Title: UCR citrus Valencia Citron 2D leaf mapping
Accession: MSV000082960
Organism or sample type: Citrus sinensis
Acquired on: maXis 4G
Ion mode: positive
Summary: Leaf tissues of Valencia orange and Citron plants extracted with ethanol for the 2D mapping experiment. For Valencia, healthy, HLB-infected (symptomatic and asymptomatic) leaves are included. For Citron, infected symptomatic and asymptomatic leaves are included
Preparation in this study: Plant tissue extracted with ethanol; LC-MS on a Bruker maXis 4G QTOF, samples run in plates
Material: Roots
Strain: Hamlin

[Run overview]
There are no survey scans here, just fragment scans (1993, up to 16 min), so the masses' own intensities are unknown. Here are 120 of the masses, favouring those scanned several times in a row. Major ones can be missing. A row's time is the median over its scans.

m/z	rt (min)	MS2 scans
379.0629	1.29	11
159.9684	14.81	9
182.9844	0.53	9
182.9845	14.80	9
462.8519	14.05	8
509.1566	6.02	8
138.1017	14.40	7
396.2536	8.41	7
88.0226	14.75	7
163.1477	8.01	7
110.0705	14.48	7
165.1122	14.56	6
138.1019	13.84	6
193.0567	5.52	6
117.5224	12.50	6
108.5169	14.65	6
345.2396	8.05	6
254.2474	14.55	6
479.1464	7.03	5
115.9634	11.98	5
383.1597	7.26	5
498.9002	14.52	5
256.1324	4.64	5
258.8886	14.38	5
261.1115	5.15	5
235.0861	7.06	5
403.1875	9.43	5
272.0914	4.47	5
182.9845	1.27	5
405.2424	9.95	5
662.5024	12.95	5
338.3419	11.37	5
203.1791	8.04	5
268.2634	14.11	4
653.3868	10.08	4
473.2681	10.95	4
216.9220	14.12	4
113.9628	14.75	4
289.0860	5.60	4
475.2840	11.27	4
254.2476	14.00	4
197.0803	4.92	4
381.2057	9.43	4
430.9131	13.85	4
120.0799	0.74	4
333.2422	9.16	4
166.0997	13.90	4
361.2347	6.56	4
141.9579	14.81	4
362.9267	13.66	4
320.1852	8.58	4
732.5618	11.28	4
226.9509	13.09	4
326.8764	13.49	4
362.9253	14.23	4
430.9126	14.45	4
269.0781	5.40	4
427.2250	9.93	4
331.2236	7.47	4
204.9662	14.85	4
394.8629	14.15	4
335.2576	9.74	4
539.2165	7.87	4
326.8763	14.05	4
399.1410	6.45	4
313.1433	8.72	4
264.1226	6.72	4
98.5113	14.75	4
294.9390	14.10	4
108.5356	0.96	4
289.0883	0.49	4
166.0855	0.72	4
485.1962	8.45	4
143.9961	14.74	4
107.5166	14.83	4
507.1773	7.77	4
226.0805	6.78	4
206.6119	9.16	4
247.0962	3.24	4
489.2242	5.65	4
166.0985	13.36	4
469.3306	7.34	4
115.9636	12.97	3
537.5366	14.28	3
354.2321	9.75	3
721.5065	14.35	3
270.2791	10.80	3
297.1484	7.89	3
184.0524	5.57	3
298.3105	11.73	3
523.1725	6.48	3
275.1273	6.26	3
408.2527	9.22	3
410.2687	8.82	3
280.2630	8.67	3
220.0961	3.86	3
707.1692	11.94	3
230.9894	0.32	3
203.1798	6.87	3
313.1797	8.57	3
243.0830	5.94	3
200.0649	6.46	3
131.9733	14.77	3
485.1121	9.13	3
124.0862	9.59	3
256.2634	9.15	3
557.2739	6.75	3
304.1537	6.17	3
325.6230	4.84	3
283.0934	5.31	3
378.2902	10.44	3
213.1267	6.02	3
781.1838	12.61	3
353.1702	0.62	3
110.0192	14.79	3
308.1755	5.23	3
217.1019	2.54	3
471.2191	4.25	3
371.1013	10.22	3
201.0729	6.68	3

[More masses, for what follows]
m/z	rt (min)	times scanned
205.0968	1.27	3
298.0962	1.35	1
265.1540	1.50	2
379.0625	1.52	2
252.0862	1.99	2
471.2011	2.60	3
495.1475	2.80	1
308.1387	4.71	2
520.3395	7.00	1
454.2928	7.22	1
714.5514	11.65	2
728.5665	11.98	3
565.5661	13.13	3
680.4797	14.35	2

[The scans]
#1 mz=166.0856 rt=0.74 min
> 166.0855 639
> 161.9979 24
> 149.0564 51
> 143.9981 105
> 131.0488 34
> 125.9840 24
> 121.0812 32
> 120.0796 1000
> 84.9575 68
[M+H]+ of Phenylalanine (C9H11NO2); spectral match. NC(Cc1ccccc1)C(=O)O.
Peak assignments: m/z 166.0855 precursor; m/z 131.0488 C9H7O+ (loss of H2O + NH3); m/z 120.0796 C8H10N+ (loss of CH2O2)

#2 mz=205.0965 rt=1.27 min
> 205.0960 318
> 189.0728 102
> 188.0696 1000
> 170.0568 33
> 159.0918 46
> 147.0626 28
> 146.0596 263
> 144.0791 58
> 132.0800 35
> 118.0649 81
Level 2: Tryptophan | C11H12N2O2 | [M+H]+ | NC(Cc1c[nH]c2ccccc12)C(=O)O The isomer O=C(O)CNCc1c[nH]c2ccccc12 fits about as well.
Peak assignments: m/z 205.0960 precursor; m/z 188.0696 C11H10NO2+ (loss of NH3); m/z 159.0918 C10H11N2+ (loss of CH2O2); m/z 146.0596 C9H8NO+ (loss of C2H5NO); m/z 144.0791 C10H10N+ (loss of CH3NO2); m/z 132.0800 C9H10N+ (loss of C2H3NO2); m/z 118.0649 C8H8N+ (loss of C3H5NO2)

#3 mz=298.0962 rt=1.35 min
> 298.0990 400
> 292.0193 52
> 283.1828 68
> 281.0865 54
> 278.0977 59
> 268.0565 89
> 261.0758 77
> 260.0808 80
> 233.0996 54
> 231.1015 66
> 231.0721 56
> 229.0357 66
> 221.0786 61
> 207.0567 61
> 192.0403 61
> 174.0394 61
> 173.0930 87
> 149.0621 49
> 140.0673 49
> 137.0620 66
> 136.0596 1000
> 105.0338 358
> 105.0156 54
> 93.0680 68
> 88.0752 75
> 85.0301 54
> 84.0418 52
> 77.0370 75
Tentatively 5'-methylthioadenosine, CSCC1OC(n2cnc3c(N)ncnc32)C(O)C1O (C11H15N5O3S, [M+H]+). This scan alone may not settle the call. Estimated probability 0.53.
Chance of each structure for C11H15N5O3S [M+H]+: 5'-methylthioadenosine, CSCC1OC(n2cnc3c(N)ncnc32)C(O)C1O (0.53); CSC1C(O)C(CO)OC1n1cnc2c(N)ncnc21 (0.05); not listed (0.42)
Peak assignments: m/z 298.0990 precursor; m/z 260.0808 C8H14N5O3S+ (loss of C3H2); m/z 207.0567 C10H11N2OS+ (loss of CH5N3O2); m/z 192.0403 C8H6N3O3+; m/z 174.0394 C7H4N5O+; m/z 149.0621 C6H13O2S+; m/z 105.0338 C7H5O+; m/z 93.0680 C7H9+; m/z 88.0752 C4H10NO+; m/z 77.0370 C6H5+

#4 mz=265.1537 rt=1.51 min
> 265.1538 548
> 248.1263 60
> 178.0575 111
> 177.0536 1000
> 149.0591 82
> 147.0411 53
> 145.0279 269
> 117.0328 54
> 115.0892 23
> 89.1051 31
[M+H]+, C14H20N2O3, COc1cc(C=CC(=O)NCCCCN)ccc1O, Feruloylputrescine [level 2].
Peak assignments: m/z 265.1538 precursor; m/z 248.1263 C14H18NO3+ (loss of NH3); m/z 177.0536 C10H9O3+ feruloyl acylium; m/z 149.0591 C9H9O2+; m/z 145.0279 C9H5O2+; m/z 117.0328 C8H5O+

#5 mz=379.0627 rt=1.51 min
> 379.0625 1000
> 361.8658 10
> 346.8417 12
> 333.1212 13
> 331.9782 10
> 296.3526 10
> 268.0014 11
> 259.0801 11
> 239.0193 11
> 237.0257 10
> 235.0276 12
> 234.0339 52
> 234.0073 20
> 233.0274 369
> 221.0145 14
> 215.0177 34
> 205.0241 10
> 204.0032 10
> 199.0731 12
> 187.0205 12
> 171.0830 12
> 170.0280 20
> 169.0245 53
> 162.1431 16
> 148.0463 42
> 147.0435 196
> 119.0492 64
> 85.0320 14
Tentatively Coumaroyl + C6H9O8, O=C(C=Cc1ccc(O)cc1)OC(C(=O)O)C(O)C(O)C(O)C(=O)O (C15H16O10, [M+Na]+). Estimated probability 0.63.
Chance of each structure for C15H16O10 [M+Na]+: Coumaroyl + C6H9O8, O=C(C=Cc1ccc(O)cc1)OC(C(=O)O)C(O)C(O)C(O)C(=O)O (0.63); not listed (0.37)
Peak assignments: m/z 379.0625 precursor; m/z 215.0177 C8H7O7+; m/z 169.0245 C9H6NaO2+; m/z 147.0435 C9H7O2+; m/z 119.0492 C8H7O+

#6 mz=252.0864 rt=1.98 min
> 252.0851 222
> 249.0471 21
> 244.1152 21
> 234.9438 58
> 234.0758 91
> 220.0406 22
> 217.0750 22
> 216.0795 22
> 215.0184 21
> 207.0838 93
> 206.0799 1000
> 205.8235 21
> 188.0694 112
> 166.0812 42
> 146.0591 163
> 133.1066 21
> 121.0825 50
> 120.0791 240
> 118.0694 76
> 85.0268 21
Likely n-carboxyacetyl-d-phenylalanine, O=C(O)CC(=O)NC(Cc1ccccc1)C(=O)O (C12H13NO5, [M+H]+). Estimated probability 0.71. Likely class: Carboxylic acids and derivatives.
Chance of each structure for C12H13NO5 [M+H]+: n-carboxyacetyl-d-phenylalanine, O=C(O)CC(=O)NC(Cc1ccccc1)C(=O)O (0.71); not listed (0.29)
Peak assignments: m/z 252.0851 precursor; m/z 234.0758 C12H12NO4+ (loss of H2O); m/z 206.0799 C11H12NO3+ (loss of CH2O2); m/z 188.0694 C11H10NO2+ (loss of CH2O2 + H2O); m/z 146.0591 C9H8NO+; m/z 120.0791 C8H10N+ phenylalanine immonium

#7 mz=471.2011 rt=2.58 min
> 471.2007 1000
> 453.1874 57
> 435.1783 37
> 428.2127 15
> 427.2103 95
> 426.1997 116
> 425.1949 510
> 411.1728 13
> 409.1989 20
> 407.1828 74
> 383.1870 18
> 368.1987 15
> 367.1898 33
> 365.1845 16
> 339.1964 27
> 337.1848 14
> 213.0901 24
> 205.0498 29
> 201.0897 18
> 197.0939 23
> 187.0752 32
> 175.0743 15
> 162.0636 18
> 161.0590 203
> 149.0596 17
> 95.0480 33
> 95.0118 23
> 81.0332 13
Tentative: Limonin (C26H30O8, [M+H]+), C1(=O)CC2C(C)(C)OC3CC(=O)OCC32C2CCC3(C)C(c4ccoc4)OC(=O)C4OC43C12C, or a close isomer.
Peak assignments: m/z 471.2007 precursor; m/z 453.1874 C26H29O7+ (loss of H2O); m/z 435.1783 C26H27O6+ (loss of 2 H2O); m/z 427.2103 C25H31O6+ (loss of CO2); m/z 425.1949 C25H29O6+ (loss of CH2O2); m/z 409.1989 C25H29O5+ (loss of CH2O3); m/z 407.1828 C25H27O5+ (loss of CH2O2 + H2O); m/z 383.1870 C23H27O5+ (loss of C3H4O3); m/z 367.1898 C23H27O4+; m/z 339.1964 C22H27O3+; m/z 213.0901 C14H13O2+; m/z 205.0498 C11H9O4+; m/z 201.0897 C13H13O2+; m/z 197.0939 C14H13O+; m/z 187.0752 C12H11O2+; m/z 175.0743 C11H11O2+; m/z 161.0590 C10H9O2+; m/z 149.0596 C9H9O2+; m/z 95.0480 C6H7O+; m/z 95.0118 C5H3O2+; m/z 81.0332 C5H5O+

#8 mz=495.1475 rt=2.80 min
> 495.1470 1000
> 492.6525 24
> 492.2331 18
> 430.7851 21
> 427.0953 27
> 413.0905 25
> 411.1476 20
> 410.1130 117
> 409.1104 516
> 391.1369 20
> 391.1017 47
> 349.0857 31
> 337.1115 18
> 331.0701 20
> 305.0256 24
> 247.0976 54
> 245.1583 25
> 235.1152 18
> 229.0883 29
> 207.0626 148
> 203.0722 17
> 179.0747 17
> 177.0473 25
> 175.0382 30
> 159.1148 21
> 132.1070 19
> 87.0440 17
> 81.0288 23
Tentatively COc1cc(C=CC(=O)OCC2OC(OC(C)(C)C(=O)O)C(O)C(O)C2O)cc(OC)c1O or a related isomer (C21H28O12, [M+Na]+). Estimated probability 0.68.
Peak assignments: m/z 495.1470 precursor; m/z 349.0857 C15H18NaO8+; m/z 305.0256 C12H10NaO8+; m/z 247.0976 C14H15O4+; m/z 175.0382 C10H7O3+

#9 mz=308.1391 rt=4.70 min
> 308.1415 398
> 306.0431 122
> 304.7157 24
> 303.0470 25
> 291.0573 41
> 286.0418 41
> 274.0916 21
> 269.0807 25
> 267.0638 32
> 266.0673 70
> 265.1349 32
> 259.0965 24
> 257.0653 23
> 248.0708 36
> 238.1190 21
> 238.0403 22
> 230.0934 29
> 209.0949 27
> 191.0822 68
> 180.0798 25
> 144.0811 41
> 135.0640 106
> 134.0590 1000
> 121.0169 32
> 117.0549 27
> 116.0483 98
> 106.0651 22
Likely Anitrazafen, COc1ccc(-c2nnc(C)nc2-c2ccc(OC)cc2)cc1 (C18H17N3O2, [M+H]+). This scan alone may not settle the call. Estimated probability 0.72.
Chance of each structure for C18H17N3O2 [M+H]+: Anitrazafen, COc1ccc(-c2nnc(C)nc2-c2ccc(OC)cc2)cc1 (0.72); not listed (0.28)
Peak assignments: m/z 308.1415 precursor; m/z 191.0822 C10H11N2O2+; m/z 144.0811 C10H10N+; m/z 134.0590 C8H8NO+; m/z 116.0483 C8H6N+

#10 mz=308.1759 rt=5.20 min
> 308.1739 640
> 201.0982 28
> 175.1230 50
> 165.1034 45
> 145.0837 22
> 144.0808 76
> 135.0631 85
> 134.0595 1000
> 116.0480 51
Likely Evodiamide, CNc1ccccc1C(=O)N(C)CCc1c[nH]c2ccccc12 (C19H21N3O, [M+H]+). Estimated probability 0.74.
Chance of each structure for C19H21N3O [M+H]+: Evodiamide, CNc1ccccc1C(=O)N(C)CCc1c[nH]c2ccccc12 (0.74); not listed (0.26)
Peak assignments: m/z 308.1739 precursor; m/z 175.1230 C11H15N2+; m/z 144.0808 C10H10N+; m/z 134.0595 C8H8NO+; m/z 116.0480 C8H6N+

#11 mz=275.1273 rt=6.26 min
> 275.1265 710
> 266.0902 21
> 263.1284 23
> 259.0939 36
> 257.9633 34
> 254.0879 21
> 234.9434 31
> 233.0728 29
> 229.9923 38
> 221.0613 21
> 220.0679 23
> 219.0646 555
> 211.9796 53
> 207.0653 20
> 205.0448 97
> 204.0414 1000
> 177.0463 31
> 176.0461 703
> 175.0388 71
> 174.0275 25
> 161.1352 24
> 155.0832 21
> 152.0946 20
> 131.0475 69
Tentative: O-Methylcedrelopsin (C16H18O4, [M+H]+), C(C)(C)=CCc1c(OC)c(OC)cc2ccc(=O)oc12, or a close isomer.
Peak assignments: m/z 275.1265 precursor; m/z 219.0646 C12H11O4+ (loss of C4H8); m/z 175.0388 C10H7O3+; m/z 131.0475 C9H7O+

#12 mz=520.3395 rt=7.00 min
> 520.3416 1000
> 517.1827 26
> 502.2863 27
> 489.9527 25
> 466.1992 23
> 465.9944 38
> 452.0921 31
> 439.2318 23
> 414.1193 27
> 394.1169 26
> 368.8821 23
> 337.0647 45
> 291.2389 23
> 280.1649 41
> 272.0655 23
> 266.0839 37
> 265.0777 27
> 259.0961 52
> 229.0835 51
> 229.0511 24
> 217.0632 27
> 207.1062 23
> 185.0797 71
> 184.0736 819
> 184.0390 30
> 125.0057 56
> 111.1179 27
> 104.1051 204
LPC 18:2, C26H50NO7P, [M+H]+; lysophosphatidylcholine by its class-specific fragments.
Peak assignments: m/z 520.3416 precursor; m/z 280.1649 C12H27NO4P+; m/z 259.0961 C15H15O4+; m/z 104.1051 C5H14NO+

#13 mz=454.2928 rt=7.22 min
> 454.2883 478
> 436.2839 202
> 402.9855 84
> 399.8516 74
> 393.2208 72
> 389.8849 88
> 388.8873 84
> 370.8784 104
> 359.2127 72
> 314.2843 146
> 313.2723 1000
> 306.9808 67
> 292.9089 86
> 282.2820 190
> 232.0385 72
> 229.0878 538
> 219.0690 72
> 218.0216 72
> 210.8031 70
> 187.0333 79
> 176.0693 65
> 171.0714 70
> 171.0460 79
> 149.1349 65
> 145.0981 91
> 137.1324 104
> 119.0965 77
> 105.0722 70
[M+H]+ of LPE 16:0, C21H44NO7P (rule-based lipid annotation). Branching and the place of the chain on the backbone are not determined.
Peak assignments: m/z 454.2883 precursor; m/z 436.2839 C21H43NO6P+ (loss of H2O); m/z 313.2723 C19H37O3+; m/z 176.0693 C10H10NO2+; m/z 137.1324 C10H17+

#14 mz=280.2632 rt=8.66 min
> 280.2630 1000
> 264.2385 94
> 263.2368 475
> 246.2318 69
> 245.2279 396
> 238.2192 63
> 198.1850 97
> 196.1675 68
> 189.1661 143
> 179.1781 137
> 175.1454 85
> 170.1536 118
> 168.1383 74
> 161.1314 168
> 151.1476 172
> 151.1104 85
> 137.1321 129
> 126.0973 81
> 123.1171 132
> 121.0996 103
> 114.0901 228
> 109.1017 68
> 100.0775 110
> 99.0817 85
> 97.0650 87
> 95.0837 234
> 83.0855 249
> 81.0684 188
Likely the lipid FA 18:2 amide (C18H33NO, [M+H]+). Estimated probability 0.82.
Peak assignments: m/z 280.2630 precursor; m/z 263.2368 C18H31O+ (loss of NH3); m/z 198.1850 C12H24NO+ (loss of C6H10); m/z 196.1675 C12H22NO+ (loss of C6H12); m/z 179.1781 C13H23+; m/z 170.1536 C10H20NO+; m/z 168.1383 C10H18NO+; m/z 151.1476 C11H19+; m/z 151.1104 C10H15O+; m/z 137.1321 C10H17+; m/z 123.1171 C9H15+; m/z 121.0996 C9H13+; m/z 114.0901 C6H12NO+; m/z 109.1017 C8H13+; m/z 97.0650 C6H9O+; m/z 95.0837 C7H11+; m/z 83.0855 C6H11+; m/z 81.0684 C6H9+

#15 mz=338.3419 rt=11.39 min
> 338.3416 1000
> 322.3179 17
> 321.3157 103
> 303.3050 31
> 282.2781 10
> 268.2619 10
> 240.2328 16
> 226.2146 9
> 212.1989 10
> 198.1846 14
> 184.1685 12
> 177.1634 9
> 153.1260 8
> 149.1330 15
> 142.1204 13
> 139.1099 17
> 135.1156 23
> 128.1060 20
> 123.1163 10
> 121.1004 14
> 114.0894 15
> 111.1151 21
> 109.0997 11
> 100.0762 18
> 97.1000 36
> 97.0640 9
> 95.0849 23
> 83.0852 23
Lipid FA 22:1 amide (C22H43NO, [M+H]+), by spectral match.
Peak assignments: m/z 338.3416 precursor; m/z 321.3157 C22H41O+ (loss of NH3); m/z 303.3050 C22H39+ (loss of H2O + NH3); m/z 282.2781 C18H36NO+ (loss of C4H8); m/z 268.2619 C17H34NO+ (loss of C5H10); m/z 240.2328 C15H30NO+ (loss of C7H14); m/z 226.2146 C14H28NO+; m/z 212.1989 C13H26NO+; m/z 198.1846 C12H24NO+; m/z 184.1685 C11H22NO+; m/z 177.1634 C13H21+; m/z 153.1260 C10H17O+; m/z 149.1330 C11H17+; m/z 139.1099 C9H15O+; m/z 135.1156 C10H15+; m/z 128.1060 C7H14NO+; m/z 123.1163 C9H15+; m/z 121.1004 C9H13+; m/z 114.0894 C6H12NO+; m/z 111.1151 C8H15+; m/z 109.0997 C8H13+; m/z 100.0762 C5H10NO+; m/z 97.1000 C7H13+; m/z 97.0640 C6H9O+; m/z 95.0849 C7H11+; m/z 83.0852 C6H11+

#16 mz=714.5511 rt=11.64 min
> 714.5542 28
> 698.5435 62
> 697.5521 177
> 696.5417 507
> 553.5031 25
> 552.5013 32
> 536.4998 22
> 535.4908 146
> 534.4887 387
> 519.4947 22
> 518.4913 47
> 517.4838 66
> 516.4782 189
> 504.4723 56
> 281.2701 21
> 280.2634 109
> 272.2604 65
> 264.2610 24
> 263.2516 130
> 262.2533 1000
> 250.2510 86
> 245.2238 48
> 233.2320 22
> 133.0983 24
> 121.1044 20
A weak lead: HexCer 34:2;O3, C40H75NO9, [M+H]+. Estimated probability 0.61.
Peak assignments: m/z 714.5542 precursor; m/z 696.5417 C40H74NO8+ (loss of H2O); m/z 534.4887 C34H64NO3+; m/z 518.4913 C34H64NO2+; m/z 516.4782 C34H62NO2+; m/z 504.4723 C33H62NO2+; m/z 280.2634 C18H34NO+; m/z 262.2533 C18H32N+; m/z 250.2510 C17H32N+; m/z 245.2238 C18H29+

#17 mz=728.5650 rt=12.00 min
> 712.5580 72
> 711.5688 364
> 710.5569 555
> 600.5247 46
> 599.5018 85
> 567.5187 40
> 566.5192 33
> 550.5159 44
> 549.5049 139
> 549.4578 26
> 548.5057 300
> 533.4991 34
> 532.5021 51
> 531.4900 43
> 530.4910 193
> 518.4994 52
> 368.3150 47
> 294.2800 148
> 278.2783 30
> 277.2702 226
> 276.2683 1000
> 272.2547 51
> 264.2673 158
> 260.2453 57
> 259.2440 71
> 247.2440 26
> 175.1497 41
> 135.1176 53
Lipid HexCer 35:2;O3 (C41H77NO9, [M+H]+); chains and positions are not fixed. Estimated probability 0.96.
Peak assignments: m/z 710.5569 C41H76NO8+ (loss of H2O); m/z 599.5018 C39H67O4+; m/z 550.5159 C35H68NO3+; m/z 549.5049 C39H65O+; m/z 548.5057 C35H66NO3+; m/z 532.5021 C35H66NO2+; m/z 531.4900 C39H63+; m/z 530.4910 C35H64NO2+; m/z 368.3150 C22H42NO3+; m/z 294.2800 C19H36NO+; m/z 276.2683 C19H34N+; m/z 272.2547 C16H34NO2+; m/z 264.2673 C18H34N+; m/z 135.1176 C10H15+

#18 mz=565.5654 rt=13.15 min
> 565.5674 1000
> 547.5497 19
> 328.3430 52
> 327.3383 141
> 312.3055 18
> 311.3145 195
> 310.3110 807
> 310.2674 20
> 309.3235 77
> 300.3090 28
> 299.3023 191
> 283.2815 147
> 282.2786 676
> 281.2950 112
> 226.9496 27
Likely N-[2-(hexadecanoylamino)ethyl]octadecanamide, CCCCCCCCCCCCCCCCCC(=O)NCCNC(=O)CCCCCCCCCCCCCCC or a close isomer (C36H72N2O2, [M+H]+). Estimated probability 0.72.
Peak assignments: m/z 565.5674 precursor; m/z 327.3383 C20H43N2O+; m/z 310.3110 C20H40NO+; m/z 309.3235 C20H41N2+; m/z 299.3023 C18H39N2O+; m/z 282.2786 C18H36NO+; m/z 281.2950 C18H37N2+

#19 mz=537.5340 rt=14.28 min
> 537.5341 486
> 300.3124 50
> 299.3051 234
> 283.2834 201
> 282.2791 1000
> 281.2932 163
Tentatively N-[2-(hexadecanoylamino)ethyl]hexadecanamide, CCCCCCCCCCCCCCCC(=O)NCCNC(=O)CCCCCCCCCCCCCCC or a related isomer (C34H68N2O2, [M+H]+). Estimated probability 0.68. Likely class: Fatty Acyls.
Peak assignments: m/z 537.5341 precursor; m/z 299.3051 C18H39N2O+; m/z 282.2791 C18H36NO+; m/z 281.2932 C18H37N2+

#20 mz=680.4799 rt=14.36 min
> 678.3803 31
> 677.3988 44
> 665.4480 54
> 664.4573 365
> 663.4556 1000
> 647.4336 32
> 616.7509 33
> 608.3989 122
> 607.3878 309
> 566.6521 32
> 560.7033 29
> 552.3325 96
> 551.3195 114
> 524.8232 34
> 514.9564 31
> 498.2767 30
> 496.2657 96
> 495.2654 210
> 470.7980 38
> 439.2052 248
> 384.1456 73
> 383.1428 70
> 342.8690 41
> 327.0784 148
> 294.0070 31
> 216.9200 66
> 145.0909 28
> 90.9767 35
Likely Tris(2,4-di-tert-butylphenyl)phosphate, CC(C)(C)c1ccc(OP(=O)(Oc2ccc(C(C)(C)C)cc2C(C)(C)C)Oc2ccc(C(C)(C)C)cc2C(C)(C)C)c(C(C)(C)C)c1 (C42H63O4P, [M+NH4]+). Estimated probability 0.79.
Chance of each structure for C42H63O4P [M+NH4]+: Tris(2,4-di-tert-butylphenyl)phosphate, CC(C)(C)c1ccc(OP(=O)(Oc2ccc(C(C)(C)C)cc2C(C)(C)C)Oc2ccc(C(C)(C)C)cc2C(C)(C)C)c(C(C)(C)C)c1 (0.79); not listed (0.21)
Peak assignments: m/z 663.4556 C42H64O4P+ (loss of NH3); m/z 607.3878 C38H56O4P+ (loss of C4H11N); m/z 495.2654 C30H40O4P+; m/z 439.2052 C26H32O4P+

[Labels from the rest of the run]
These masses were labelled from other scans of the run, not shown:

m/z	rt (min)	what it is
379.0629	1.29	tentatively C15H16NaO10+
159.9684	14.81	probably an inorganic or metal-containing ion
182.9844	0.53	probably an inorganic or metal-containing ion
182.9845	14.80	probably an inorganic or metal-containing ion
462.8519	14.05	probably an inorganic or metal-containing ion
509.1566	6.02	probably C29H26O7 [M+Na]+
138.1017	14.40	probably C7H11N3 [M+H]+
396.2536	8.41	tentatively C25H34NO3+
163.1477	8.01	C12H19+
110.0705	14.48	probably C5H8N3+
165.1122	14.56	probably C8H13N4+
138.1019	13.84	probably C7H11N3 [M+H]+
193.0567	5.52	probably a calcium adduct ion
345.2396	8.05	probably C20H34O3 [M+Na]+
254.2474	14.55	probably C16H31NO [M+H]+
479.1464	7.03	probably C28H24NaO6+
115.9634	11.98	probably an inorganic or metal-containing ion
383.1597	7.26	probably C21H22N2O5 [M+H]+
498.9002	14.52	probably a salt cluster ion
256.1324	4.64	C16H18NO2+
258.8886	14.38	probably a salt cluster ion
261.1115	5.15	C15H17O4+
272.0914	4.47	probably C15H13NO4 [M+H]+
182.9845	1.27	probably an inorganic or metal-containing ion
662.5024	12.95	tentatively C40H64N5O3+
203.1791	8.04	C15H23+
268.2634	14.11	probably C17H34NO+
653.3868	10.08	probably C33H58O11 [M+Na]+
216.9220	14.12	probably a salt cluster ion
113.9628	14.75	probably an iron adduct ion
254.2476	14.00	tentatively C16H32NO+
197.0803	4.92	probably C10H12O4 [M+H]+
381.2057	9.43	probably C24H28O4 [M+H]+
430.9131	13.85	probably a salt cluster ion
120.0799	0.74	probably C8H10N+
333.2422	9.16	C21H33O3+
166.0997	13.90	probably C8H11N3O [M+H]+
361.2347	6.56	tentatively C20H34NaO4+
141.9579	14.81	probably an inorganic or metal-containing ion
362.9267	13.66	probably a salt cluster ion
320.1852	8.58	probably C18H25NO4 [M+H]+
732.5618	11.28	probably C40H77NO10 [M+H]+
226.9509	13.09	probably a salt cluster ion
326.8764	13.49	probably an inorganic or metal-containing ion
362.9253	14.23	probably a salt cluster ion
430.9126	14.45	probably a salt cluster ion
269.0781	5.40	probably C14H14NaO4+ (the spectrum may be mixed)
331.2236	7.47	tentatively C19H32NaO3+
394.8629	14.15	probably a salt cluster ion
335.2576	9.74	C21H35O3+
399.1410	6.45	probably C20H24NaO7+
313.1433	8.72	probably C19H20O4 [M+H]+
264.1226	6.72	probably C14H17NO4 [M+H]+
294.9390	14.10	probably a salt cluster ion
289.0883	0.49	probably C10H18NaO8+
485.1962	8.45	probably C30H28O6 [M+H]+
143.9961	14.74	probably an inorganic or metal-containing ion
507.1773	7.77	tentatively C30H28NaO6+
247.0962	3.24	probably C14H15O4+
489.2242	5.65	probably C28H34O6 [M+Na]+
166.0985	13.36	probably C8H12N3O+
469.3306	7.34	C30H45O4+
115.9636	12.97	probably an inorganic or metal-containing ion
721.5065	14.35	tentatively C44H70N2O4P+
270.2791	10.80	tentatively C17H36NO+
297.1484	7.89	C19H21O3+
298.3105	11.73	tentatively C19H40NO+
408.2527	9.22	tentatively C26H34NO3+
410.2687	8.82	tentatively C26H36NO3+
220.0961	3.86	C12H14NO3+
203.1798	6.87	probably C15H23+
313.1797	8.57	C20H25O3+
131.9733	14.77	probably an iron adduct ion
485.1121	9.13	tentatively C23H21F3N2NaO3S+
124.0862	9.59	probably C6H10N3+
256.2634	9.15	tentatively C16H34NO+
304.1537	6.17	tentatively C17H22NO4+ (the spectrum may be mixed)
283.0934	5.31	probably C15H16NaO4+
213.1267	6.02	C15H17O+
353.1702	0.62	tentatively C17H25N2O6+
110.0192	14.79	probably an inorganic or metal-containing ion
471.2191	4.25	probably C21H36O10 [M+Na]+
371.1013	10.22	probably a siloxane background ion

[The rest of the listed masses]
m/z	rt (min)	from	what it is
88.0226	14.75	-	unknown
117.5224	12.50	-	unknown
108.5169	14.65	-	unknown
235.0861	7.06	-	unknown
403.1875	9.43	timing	probably [M+Na]+ of the molecule that gives 381.2057 (C24H28O4)
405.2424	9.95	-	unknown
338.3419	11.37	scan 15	putatively FA 22:1 amide, C22H43NO [M+H]+, usually a lab contaminant
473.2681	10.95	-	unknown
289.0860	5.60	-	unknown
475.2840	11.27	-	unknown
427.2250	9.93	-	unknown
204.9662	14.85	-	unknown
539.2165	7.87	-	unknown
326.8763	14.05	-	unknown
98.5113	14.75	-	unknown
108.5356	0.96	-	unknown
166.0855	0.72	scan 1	putatively Phenylalanine, C9H11NO2 [M+H]+
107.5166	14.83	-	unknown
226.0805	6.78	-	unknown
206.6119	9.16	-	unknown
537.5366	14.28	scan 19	tentatively N-[2-(hexadecanoylamino)ethyl]hexadecanamide or an isomer, C34H68N2O2 [M+H]+, usually a lab contaminant
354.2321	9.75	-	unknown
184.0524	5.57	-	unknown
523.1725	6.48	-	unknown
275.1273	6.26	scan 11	tentatively O-Methylcedrelopsin or an isomer, C16H18O4 [M+H]+
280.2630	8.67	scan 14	likely FA 18:2 amide, C18H33NO [M+H]+
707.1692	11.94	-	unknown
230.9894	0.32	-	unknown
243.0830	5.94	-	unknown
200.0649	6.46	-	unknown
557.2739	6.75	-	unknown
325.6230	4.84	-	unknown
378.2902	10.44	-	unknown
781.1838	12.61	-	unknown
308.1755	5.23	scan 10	likely Evodiamide, C19H21N3O [M+H]+
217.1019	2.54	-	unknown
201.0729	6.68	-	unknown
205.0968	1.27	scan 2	putatively Tryptophan or an isomer, C11H12N2O2 [M+H]+
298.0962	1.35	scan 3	tentatively 5'-methylthioadenosine, C11H15N5O3S [M+H]+
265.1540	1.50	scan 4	putatively Feruloylputrescine, C14H20N2O3 [M+H]+
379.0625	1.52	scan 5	tentatively Coumaroyl + C6H9O8, C15H16O10 [M+Na]+
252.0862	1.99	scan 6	likely n-carboxyacetyl-d-phenylalanine, C12H13NO5 [M+H]+
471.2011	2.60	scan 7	tentatively Limonin or an isomer, C26H30O8 [M+H]+
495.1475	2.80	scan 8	tentatively COc1cc(C=CC(=O)OCC2OC(OC(C)(C)C(=O)O)C(O)C(O)C2O)cc(OC)c1O or an isomer, C21H28O12 [M+Na]+
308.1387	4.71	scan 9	likely Anitrazafen, C18H17N3O2 [M+H]+
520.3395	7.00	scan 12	LPC 18:2, C26H50NO7P [M+H]+
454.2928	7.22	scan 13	LPE 16:0, C21H44NO7P [M+H]+
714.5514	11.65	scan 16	tentatively HexCer 34:2;O3, C40H75NO9 [M+H]+
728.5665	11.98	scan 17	HexCer 35:2;O3, C41H77NO9 [M+H]+
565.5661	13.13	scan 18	likely N-[2-(hexadecanoylamino)ethyl]octadecanamide or an isomer, C36H72N2O2 [M+H]+, usually a lab contaminant
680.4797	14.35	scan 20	likely Tris(2,4-di-tert-butylphenyl)phosphate, C42H63O4P [M+NH4]+, usually a lab contaminant

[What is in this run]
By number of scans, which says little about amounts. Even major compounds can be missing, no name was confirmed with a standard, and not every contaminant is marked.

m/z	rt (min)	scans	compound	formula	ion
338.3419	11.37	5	putatively FA 22:1 amide, usually a lab contaminant	C22H43NO	[M+H]+
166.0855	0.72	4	putatively Phenylalanine	C9H11NO2	[M+H]+
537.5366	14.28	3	tentatively N-[2-(hexadecanoylamino)ethyl]hexadecanamide or an isomer, usually a lab contaminant	C34H68N2O2	[M+H]+
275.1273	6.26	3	tentatively O-Methylcedrelopsin or an isomer	C16H18O4	[M+H]+
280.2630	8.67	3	likely FA 18:2 amide	C18H33NO	[M+H]+
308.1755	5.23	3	likely Evodiamide	C19H21N3O	[M+H]+
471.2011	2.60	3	tentatively Limonin or an isomer	C26H30O8	[M+H]+
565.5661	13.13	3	likely N-[2-(hexadecanoylamino)ethyl]octadecanamide or an isomer, usually a lab contaminant	C36H72N2O2	[M+H]+
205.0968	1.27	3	putatively Tryptophan or an isomer	C11H12N2O2	[M+H]+
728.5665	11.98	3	HexCer 35:2;O3	C41H77NO9	[M+H]+
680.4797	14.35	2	likely Tris(2,4-di-tert-butylphenyl)phosphate, usually a lab contaminant	C42H63O4P	[M+NH4]+
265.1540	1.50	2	putatively Feruloylputrescine	C14H20N2O3	[M+H]+
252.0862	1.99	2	likely n-carboxyacetyl-d-phenylalanine	C12H13NO5	[M+H]+
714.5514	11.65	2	tentatively HexCer 34:2;O3	C40H75NO9	[M+H]+
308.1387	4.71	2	likely Anitrazafen	C18H17N3O2	[M+H]+
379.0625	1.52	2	tentatively Coumaroyl + C6H9O8	C15H16O10	[M+Na]+
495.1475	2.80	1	tentatively COc1cc(C=CC(=O)OCC2OC(OC(C)(C)C(=O)O)C(O)C(O)C2O)cc(OC)c1O or an isomer	C21H28O12	[M+Na]+
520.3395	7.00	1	LPC 18:2	C26H50NO7P	[M+H]+
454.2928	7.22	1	LPE 16:0	C21H44NO7P	[M+H]+
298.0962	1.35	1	tentatively 5'-methylthioadenosine	C11H15N5O3S	[M+H]+